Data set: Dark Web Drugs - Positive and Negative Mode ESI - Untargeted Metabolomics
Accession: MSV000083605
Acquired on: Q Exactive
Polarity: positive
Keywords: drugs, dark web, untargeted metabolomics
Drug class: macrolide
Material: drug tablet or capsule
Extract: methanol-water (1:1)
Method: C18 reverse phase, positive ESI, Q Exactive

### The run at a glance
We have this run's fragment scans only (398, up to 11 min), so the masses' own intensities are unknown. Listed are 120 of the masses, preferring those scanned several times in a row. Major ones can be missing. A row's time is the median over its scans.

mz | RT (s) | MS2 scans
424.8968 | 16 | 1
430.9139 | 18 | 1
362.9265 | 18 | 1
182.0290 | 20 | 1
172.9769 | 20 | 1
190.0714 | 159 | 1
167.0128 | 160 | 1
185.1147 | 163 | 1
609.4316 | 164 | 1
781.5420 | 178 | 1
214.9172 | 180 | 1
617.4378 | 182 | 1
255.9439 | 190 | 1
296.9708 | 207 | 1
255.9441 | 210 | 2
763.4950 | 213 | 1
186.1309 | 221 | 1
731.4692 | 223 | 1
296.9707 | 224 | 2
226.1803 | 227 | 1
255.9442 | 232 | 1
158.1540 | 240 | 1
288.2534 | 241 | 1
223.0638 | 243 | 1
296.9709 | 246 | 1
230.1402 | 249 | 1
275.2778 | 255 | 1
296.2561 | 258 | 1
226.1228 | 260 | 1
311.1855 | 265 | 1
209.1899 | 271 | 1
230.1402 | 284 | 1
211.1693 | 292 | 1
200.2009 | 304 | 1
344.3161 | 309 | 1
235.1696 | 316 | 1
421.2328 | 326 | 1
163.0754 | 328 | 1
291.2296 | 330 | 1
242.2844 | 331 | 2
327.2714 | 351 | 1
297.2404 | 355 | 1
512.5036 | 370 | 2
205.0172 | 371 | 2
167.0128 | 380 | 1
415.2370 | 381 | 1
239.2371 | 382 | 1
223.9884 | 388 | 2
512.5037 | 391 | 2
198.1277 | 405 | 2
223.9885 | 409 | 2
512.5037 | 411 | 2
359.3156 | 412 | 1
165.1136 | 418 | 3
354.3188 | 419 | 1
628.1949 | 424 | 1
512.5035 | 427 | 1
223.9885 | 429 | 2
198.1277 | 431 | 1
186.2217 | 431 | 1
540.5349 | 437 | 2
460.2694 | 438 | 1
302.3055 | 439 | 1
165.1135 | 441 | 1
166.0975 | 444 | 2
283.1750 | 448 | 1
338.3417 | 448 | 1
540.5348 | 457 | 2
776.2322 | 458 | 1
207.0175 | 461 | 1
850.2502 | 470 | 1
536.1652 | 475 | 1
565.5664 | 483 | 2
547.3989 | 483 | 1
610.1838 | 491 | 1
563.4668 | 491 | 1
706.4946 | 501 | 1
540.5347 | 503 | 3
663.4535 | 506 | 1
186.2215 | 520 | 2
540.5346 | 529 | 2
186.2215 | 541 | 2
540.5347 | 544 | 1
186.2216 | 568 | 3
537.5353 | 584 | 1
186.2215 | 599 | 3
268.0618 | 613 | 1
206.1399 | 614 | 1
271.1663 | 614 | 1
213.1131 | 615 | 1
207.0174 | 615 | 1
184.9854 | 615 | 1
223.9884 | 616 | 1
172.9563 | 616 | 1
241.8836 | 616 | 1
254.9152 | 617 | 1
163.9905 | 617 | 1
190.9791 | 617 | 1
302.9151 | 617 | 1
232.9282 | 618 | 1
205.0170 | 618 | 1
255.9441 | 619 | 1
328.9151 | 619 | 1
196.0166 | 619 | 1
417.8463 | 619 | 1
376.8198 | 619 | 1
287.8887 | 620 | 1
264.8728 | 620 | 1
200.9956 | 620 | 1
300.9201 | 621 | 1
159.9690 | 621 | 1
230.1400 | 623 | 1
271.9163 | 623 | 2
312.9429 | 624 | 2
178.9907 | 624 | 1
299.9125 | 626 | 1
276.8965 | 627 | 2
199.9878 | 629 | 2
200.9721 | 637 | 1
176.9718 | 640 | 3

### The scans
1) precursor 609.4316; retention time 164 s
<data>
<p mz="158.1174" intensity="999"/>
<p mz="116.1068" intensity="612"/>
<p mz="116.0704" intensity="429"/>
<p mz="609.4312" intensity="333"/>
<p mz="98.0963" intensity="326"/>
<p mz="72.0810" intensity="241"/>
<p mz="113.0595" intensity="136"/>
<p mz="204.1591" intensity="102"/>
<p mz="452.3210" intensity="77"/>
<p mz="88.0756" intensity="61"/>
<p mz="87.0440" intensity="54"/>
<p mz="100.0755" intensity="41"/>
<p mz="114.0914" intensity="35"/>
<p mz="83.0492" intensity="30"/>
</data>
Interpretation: Ion C30H61N2O10+, likely [M+H]+ of C30H60N2O10; structure open.
Structure candidates for C30H60N2O10 [M+H]+, most likely first: CCC(O)C(C)(O)C(O)C(C)N(C)CC(C)CC(C)(O)C(OC1OC(C)CC(N(C)C)C1O)C(C)C(O)C(C)C(=O)O 0.18; something else 0.82
Fragment ions: 609.4312 C30H61N2O10+ precursor; 452.3210 C22H46NO8+; 204.1591 C10H22NO3+; 158.1174 C8H16NO2+; 116.1068 C6H14NO+; 116.0704 C5H10NO2+; 113.0595 C6H9O2+; 100.0755 C5H10NO+; 98.0963 C6H12N+; 88.0756 C4H10NO+; 87.0440 C4H7O2+; 72.0810 C4H10N+

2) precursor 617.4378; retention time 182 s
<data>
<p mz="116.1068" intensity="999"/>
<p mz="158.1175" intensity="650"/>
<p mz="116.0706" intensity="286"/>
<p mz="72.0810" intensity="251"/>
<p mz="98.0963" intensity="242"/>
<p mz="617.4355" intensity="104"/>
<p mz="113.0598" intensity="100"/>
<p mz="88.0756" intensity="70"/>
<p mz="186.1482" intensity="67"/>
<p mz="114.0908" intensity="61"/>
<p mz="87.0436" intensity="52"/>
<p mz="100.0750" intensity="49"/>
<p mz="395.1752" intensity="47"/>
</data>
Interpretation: Ion C32H61N2O9+, likely [M+H]+ of C32H60N2O9; structure open. Class: Organooxygen compounds.
Structure candidates for C32H60N2O9 [M+H]+, most likely first: CCON=C1C(C)CC(C)(OC)C(OC2OC(C)CC(N(C)C)C2O)C(C)CC(C)C(=O)OC(CC)C(C)(O)C(O)C1C 0.14; something else 0.86
Fragment ions: 617.4355 C32H61N2O9+ precursor; 186.1482 C10H20NO2+; 158.1175 C8H16NO2+; 116.1068 C6H14NO+; 116.0706 C5H10NO2+; 114.0908 C6H12NO+; 113.0598 C6H9O2+; 100.0750 C5H10NO+; 98.0963 C6H12N+; 88.0756 C4H10NO+; 87.0436 C4H7O2+; 72.0810 C4H10N+

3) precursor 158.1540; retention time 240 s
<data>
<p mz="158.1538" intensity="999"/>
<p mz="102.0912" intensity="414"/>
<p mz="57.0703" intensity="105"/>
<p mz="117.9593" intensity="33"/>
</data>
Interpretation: Ion C9H20NO+, likely [M+H]+ of C9H19NO; structure open.
Fragment ions: 158.1538 C9H20NO+ precursor; 102.0912 C5H12NO+ loss of C4H8; 57.0703 C4H9+

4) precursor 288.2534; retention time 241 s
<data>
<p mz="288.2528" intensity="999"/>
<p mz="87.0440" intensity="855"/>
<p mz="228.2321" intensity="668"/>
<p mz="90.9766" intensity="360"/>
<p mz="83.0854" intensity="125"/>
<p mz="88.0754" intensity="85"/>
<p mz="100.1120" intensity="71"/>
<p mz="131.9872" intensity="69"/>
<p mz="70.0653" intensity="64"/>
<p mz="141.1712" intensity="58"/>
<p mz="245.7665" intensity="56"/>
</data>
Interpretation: Ion C16H34NO3+, likely [M+H]+ of C16H33NO3; structure open.
Structure candidates for C16H33NO3 [M+H]+, most likely first: CCCCCCCCCCN(CCO)CCOC(C)=O (in silico) 0.20; something else 0.80
Fragment ions: 288.2528 C16H34NO3+ precursor; 228.2321 C14H30NO+ loss of C2H4O2; 100.1120 C6H14N+; 88.0754 C4H10NO+; 87.0440 C4H7O2+; 83.0854 C6H11+; 70.0653 C4H8N+

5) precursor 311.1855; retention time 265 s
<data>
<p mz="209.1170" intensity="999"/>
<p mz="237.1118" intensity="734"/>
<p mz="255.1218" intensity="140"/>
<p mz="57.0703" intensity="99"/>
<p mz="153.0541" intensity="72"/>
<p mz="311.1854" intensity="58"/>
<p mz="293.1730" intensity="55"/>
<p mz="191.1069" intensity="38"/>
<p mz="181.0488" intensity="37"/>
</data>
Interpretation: Ion C17H27O5+, likely [M+H]+ of C17H26O5; structure open.
Fragment ions: 311.1854 C17H27O5+ precursor; 255.1218 C13H19O5+ loss of C4H8; 237.1118 C13H17O4+ loss of C4H10O; 209.1170 C12H17O3+; 153.0541 C8H9O3+; 57.0703 C4H9+

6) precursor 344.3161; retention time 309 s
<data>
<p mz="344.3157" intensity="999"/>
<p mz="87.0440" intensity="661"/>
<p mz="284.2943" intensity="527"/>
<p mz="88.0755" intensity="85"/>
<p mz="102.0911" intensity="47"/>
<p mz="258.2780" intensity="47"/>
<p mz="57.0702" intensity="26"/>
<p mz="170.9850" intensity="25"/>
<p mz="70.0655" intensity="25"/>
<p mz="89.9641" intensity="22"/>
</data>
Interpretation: Ion C20H42NO3+, likely [M+H]+ of C20H41NO3; structure open.
Structure candidates for C20H41NO3 [M+H]+, most likely first: CCCCCCCCCCCCCCN(CCO)CCOC(C)=O (in silico) 0.19; something else 0.81
Fragment ions: 344.3157 C20H42NO3+ precursor; 284.2943 C18H38NO+ loss of C2H4O2; 258.2780 C16H36NO+ loss of C4H6O2; 102.0911 C5H12NO+; 88.0755 C4H10NO+; 87.0440 C4H7O2+

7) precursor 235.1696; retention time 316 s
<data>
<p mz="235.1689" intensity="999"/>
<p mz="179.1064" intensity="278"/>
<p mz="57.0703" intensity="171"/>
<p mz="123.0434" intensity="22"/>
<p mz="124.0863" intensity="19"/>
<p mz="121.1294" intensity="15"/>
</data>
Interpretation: [M+H]+ of C15H22O2, probably 3,5-Ditert-butyl-4-hydroxybenzaldehyde, CC(C)(C)c1cc(C=O)cc(C(C)(C)C)c1O.
Structure candidates for C15H22O2 [M+H]+, most likely first: 3,5-Ditert-butyl-4-hydroxybenzaldehyde, CC(C)(C)c1cc(C=O)cc(C(C)(C)C)c1O 0.88; 3,5-Di-tert-butylsalicylaldehyde, CC(C)(C)c1cc(C=O)c(O)c(C(C)(C)C)c1 0.06; something else 0.06
Fragment ions: 235.1689 C15H23O2+ precursor; 179.1064 C11H15O2+ (*c1cc(C=O)cc(C(C)(C)C)c1O); 123.0434 C7H7O2+; 57.0703 C4H9+ (*C(C)(C)C)

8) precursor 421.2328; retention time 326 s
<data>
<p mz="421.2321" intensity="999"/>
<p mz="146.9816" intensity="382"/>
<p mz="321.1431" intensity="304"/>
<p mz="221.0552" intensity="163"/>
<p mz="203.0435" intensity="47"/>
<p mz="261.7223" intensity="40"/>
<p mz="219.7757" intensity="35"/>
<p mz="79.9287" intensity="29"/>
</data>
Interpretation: Ion C18H39NaO7P+, likely [M+Na]+ of C18H39O7P; structure open. Class: Organic phosphoric acids and derivatives.
Structure candidates for C18H39O7P [M+Na]+, most likely first: Tri(butoxyethyl)phosphate, CCCCOCCOP(=O)(OCCOCCCC)OCCOCCCC 0.17; something else 0.83
Fragment ions: 421.2321 C18H39NaO7P+ precursor; 321.1431 C12H27NaO6P+; 221.0552 C6H15NaO5P+; 203.0435 C6H13NaO4P+; 146.9816 C2H5NaO4P+

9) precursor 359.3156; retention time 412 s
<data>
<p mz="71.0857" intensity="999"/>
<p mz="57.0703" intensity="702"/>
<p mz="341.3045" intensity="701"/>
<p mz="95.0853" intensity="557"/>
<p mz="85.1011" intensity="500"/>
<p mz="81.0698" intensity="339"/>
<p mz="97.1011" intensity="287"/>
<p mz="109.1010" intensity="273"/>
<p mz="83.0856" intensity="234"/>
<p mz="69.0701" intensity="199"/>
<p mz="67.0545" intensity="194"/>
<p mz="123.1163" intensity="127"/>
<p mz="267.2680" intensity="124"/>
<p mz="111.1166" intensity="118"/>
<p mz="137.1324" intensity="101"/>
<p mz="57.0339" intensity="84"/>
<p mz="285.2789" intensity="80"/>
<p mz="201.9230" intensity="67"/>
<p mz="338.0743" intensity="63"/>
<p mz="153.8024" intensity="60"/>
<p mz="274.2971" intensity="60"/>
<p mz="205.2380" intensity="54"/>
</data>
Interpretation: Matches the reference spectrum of MG 18:0: C21H42O4, ion [M+H]+. Branching and the place of the chain on the backbone are not determined. Class: monoacylglycerol.
Fragment ions: 341.3045 C21H41O3+ loss of H2O; 285.2789 C18H37O2+ loss of C3H6O2; 267.2680 C18H35O+ loss of C3H8O3; 137.1324 C10H17+; 123.1163 C9H15+; 111.1166 C8H15+; 109.1010 C8H13+; 97.1011 C7H13+; 95.0853 C7H11+; 85.1011 C6H13+; 83.0856 C6H11+; 81.0698 C6H9+; 71.0857 C5H11+; 69.0701 C5H9+; 67.0545 C5H7+; 57.0703 C4H9+; 57.0339 C3H5O+

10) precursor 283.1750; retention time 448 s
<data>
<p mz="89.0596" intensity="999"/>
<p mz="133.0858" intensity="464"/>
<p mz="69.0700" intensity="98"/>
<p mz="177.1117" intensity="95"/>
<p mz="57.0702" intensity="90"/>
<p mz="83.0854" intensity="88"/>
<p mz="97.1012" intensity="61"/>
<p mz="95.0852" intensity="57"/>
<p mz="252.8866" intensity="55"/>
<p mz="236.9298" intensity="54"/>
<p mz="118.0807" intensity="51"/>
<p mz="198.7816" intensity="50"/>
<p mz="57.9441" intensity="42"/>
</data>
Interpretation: [M+H]+ of C12H26O7: Hexaethylene glycol, OCCOCCOCCOCCOCCOCCO.
Structure candidates for C12H26O7 [M+H]+, most likely first: Hexaethylene glycol, OCCOCCOCCOCCOCCOCCO 0.90; something else 0.10
Fragment ions: 177.1117 C8H17O4+ (*CCOCCOCCOCCO); 133.0858 C6H13O3+ (*CCOCCOCCO); 97.1012 C7H13+; 95.0852 C7H11+; 89.0596 C4H9O2+ (*CCOCCO); 83.0854 C6H11+; 69.0700 C5H9+; 57.0702 C4H9+

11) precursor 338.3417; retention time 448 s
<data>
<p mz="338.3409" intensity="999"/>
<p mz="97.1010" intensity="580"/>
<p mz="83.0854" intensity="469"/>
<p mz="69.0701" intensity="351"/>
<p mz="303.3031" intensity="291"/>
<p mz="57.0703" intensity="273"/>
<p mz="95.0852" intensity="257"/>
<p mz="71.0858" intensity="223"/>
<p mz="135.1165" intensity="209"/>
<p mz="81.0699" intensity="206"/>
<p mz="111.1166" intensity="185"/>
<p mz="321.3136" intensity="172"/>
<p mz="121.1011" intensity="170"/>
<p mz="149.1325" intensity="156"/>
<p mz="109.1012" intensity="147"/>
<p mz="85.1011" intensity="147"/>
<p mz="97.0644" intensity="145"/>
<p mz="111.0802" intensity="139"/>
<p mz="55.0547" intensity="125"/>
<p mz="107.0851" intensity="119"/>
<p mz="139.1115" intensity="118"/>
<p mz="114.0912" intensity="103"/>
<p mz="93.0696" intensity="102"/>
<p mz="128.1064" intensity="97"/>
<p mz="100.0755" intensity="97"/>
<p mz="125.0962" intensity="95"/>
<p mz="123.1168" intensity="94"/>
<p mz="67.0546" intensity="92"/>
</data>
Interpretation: C22H43NO, seen as [M+H]+: FA 22:1 amide. Class: fatty acid amide.
Fragment ions: 338.3409 C22H44NO+ precursor; 321.3136 C22H41O+ loss of NH3; 303.3031 C22H39+ loss of H2O + NH3; 149.1325 C11H17+; 139.1115 C9H15O+; 135.1165 C10H15+; 128.1064 C7H14NO+; 125.0962 C8H13O+; 123.1168 C9H15+; 121.1011 C9H13+; 114.0912 C6H12NO+; 111.1166 C8H15+; 111.0802 C7H11O+; 109.1012 C8H13+; 107.0851 C8H11+; 100.0755 C5H10NO+; 97.1010 C7H13+; 97.0644 C6H9O+; 95.0852 C7H11+; 93.0696 C7H9+; 85.1011 C6H13+; 83.0854 C6H11+; 81.0699 C6H9+; 71.0858 C5H11+; 69.0701 C5H9+; 67.0546 C5H7+; 57.0703 C4H9+; 55.0547 C4H7+

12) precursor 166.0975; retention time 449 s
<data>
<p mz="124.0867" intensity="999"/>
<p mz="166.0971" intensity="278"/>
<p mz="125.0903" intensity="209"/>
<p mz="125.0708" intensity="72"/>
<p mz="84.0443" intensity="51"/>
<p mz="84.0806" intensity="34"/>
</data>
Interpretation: Ion C8H12N3O+, likely [M+H]+ of C8H11N3O; structure open. Class: Organonitrogen compounds.
Structure candidates for C8H11N3O [M+H]+, most likely first: N-(4,6-dimethylpyrimidin-2-yl)acetamide, CC(=O)Nc1nc(C)cc(C)n1 0.05; N-(2,5-dimethylpyrimidin-4-yl)acetamide, CC(=O)Nc1nc(C)ncc1C (in silico) 0.05; something else 0.90
Fragment ions: 166.0971 C8H12N3O+ precursor; 125.0708 C6H9N2O+ loss of C2H3N; 124.0867 C6H10N3+ loss of C2H2O; 84.0443 C4H6NO+ loss of C4H6N2

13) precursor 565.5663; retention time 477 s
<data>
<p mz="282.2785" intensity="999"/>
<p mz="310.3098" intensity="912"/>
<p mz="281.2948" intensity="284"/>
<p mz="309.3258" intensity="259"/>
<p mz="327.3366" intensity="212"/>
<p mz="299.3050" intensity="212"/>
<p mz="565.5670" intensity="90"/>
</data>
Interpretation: [M+H]+ of C36H72N2O2; probably N-[2-(hexadecanoylamino)ethyl]octadecanamide, CCCCCCCCCCCCCCCCCC(=O)NCCNC(=O)CCCCCCCCCCCCCCC or a near isomer. Class: Fatty Acyls.
Fragment ions: 565.5670 C36H73N2O2+ precursor; 327.3366 C20H43N2O+; 310.3098 C20H40NO+; 309.3258 C20H41N2+; 299.3050 C18H39N2O+; 282.2785 C18H36NO+; 281.2948 C18H37N2+

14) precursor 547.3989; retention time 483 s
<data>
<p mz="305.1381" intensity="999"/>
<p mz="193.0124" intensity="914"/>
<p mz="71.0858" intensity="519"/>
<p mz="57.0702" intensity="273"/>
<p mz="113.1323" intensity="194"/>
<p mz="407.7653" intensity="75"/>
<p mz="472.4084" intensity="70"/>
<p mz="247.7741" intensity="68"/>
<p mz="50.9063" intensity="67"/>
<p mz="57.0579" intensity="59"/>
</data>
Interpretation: Ion C33H55O6+, likely [M+H]+ of C33H54O6; structure open. Class: Benzene and substituted derivatives.
Fragment ions: 305.1381 C17H21O5+; 193.0124 C9H5O5+; 113.1323 C8H17+; 71.0858 C5H11+; 57.0702 C4H9+

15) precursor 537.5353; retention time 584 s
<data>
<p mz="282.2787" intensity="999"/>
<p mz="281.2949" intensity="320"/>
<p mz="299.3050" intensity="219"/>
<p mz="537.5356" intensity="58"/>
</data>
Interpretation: [M+H]+ of C34H68N2O2; probably N-[2-(hexadecanoylamino)ethyl]hexadecanamide, CCCCCCCCCCCCCCCC(=O)NCCNC(=O)CCCCCCCCCCCCCCC or a near isomer. Class: Fatty Acyls.
Fragment ions: 537.5356 C34H69N2O2+ precursor; 299.3050 C18H39N2O+; 282.2787 C18H36NO+; 281.2949 C18H37N2+

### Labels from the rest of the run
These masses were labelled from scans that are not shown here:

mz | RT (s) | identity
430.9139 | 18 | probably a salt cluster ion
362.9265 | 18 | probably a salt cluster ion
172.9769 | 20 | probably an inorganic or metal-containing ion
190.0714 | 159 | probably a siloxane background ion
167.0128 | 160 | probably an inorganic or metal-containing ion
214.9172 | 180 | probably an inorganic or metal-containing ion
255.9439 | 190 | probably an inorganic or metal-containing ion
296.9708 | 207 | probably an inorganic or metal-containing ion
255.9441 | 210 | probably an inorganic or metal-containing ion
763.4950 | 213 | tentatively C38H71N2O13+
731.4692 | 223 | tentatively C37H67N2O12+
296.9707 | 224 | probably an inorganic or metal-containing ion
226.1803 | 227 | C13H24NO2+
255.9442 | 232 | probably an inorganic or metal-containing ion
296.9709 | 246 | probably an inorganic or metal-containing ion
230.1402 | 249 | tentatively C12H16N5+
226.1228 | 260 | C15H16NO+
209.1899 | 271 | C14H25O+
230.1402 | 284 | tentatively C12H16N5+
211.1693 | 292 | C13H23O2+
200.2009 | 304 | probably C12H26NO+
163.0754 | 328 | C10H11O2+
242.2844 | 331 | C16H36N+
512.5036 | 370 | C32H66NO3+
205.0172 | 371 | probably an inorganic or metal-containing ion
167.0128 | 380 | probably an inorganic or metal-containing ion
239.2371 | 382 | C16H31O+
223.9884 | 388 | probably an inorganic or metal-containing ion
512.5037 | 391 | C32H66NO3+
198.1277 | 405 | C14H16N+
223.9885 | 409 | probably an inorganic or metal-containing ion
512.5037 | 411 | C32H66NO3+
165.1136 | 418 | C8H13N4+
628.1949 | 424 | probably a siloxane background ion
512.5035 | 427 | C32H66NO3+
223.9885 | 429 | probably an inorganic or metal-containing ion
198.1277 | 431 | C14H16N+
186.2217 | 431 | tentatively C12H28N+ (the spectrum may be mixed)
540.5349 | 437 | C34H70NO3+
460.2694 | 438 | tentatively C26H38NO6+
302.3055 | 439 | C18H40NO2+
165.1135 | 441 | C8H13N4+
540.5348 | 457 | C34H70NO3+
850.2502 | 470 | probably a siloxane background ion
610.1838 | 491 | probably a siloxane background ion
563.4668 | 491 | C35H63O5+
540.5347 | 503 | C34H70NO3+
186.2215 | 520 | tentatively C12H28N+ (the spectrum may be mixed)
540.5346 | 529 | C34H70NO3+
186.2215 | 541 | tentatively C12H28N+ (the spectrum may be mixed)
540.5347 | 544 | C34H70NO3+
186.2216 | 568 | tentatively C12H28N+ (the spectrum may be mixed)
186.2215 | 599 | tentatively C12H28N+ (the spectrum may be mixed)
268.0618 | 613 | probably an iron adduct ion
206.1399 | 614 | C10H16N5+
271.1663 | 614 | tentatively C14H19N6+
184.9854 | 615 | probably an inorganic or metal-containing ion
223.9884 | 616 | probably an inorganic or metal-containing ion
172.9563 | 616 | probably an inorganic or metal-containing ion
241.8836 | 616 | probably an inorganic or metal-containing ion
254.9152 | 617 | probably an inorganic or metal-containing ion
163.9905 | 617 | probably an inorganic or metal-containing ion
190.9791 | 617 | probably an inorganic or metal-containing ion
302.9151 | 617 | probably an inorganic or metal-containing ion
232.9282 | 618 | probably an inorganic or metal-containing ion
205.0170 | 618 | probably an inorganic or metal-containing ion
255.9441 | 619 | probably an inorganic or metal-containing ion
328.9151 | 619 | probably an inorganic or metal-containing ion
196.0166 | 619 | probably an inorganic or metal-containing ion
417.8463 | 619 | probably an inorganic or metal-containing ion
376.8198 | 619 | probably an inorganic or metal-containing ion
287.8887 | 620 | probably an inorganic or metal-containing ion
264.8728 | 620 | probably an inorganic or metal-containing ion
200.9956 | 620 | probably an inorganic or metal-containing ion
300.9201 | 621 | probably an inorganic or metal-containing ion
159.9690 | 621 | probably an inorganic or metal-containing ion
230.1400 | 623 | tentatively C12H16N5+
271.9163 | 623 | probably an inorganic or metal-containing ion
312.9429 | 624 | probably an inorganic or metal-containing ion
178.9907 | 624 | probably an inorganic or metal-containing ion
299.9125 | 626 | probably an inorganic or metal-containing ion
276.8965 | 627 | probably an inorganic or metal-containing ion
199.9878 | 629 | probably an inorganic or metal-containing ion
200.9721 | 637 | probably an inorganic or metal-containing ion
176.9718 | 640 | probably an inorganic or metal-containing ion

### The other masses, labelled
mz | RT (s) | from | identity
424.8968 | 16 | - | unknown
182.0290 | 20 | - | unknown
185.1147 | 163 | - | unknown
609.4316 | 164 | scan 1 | probably C30H60N2O10 [M+H]+
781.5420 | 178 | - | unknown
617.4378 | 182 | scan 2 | probably C32H60N2O9 [M+H]+
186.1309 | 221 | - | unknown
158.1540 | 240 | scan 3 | probably C9H19NO [M+H]+
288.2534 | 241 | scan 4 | probably C16H33NO3 [M+H]+
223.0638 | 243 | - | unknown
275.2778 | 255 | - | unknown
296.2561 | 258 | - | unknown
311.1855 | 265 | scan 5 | probably C17H26O5 [M+H]+
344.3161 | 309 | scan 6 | probably C20H41NO3 [M+H]+
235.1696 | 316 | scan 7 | likely 3,5-Ditert-butyl-4-hydroxybenzaldehyde, C15H22O2 [M+H]+, usually a lab contaminant
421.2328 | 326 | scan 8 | probably C18H39O7P [M+Na]+
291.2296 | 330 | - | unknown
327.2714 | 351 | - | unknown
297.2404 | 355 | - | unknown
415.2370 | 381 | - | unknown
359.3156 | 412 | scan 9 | putatively MG 18:0, C21H42O4 [M+H]+
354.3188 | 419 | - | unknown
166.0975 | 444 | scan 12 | probably C8H11N3O [M+H]+
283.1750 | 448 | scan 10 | Hexaethylene glycol, C12H26O7 [M+H]+, usually a lab contaminant
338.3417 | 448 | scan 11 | putatively FA 22:1 amide, C22H43NO [M+H]+, usually a lab contaminant
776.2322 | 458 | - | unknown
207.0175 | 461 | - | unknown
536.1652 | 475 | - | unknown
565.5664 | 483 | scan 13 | likely N-[2-(hexadecanoylamino)ethyl]octadecanamide or an isomer, C36H72N2O2 [M+H]+, usually a lab contaminant
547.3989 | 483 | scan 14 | probably C33H54O6 [M+H]+
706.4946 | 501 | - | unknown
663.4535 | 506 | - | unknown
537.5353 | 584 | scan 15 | likely N-[2-(hexadecanoylamino)ethyl]hexadecanamide or an isomer, C34H68N2O2 [M+H]+, usually a lab contaminant
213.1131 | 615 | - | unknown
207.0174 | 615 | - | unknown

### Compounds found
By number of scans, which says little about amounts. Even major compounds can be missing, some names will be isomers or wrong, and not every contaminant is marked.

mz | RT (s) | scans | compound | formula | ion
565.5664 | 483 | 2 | likely N-[2-(hexadecanoylamino)ethyl]octadecanamide or an isomer, usually a lab contaminant | C36H72N2O2 | [M+H]+
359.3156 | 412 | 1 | putatively MG 18:0 | C21H42O4 | [M+H]+
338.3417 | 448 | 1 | putatively FA 22:1 amide, usually a lab contaminant | C22H43NO | [M+H]+
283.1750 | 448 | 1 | Hexaethylene glycol, usually a lab contaminant | C12H26O7 | [M+H]+
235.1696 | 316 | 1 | likely 3,5-Ditert-butyl-4-hydroxybenzaldehyde, usually a lab contaminant | C15H22O2 | [M+H]+
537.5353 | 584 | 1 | likely N-[2-(hexadecanoylamino)ethyl]hexadecanamide or an isomer, usually a lab contaminant | C34H68N2O2 | [M+H]+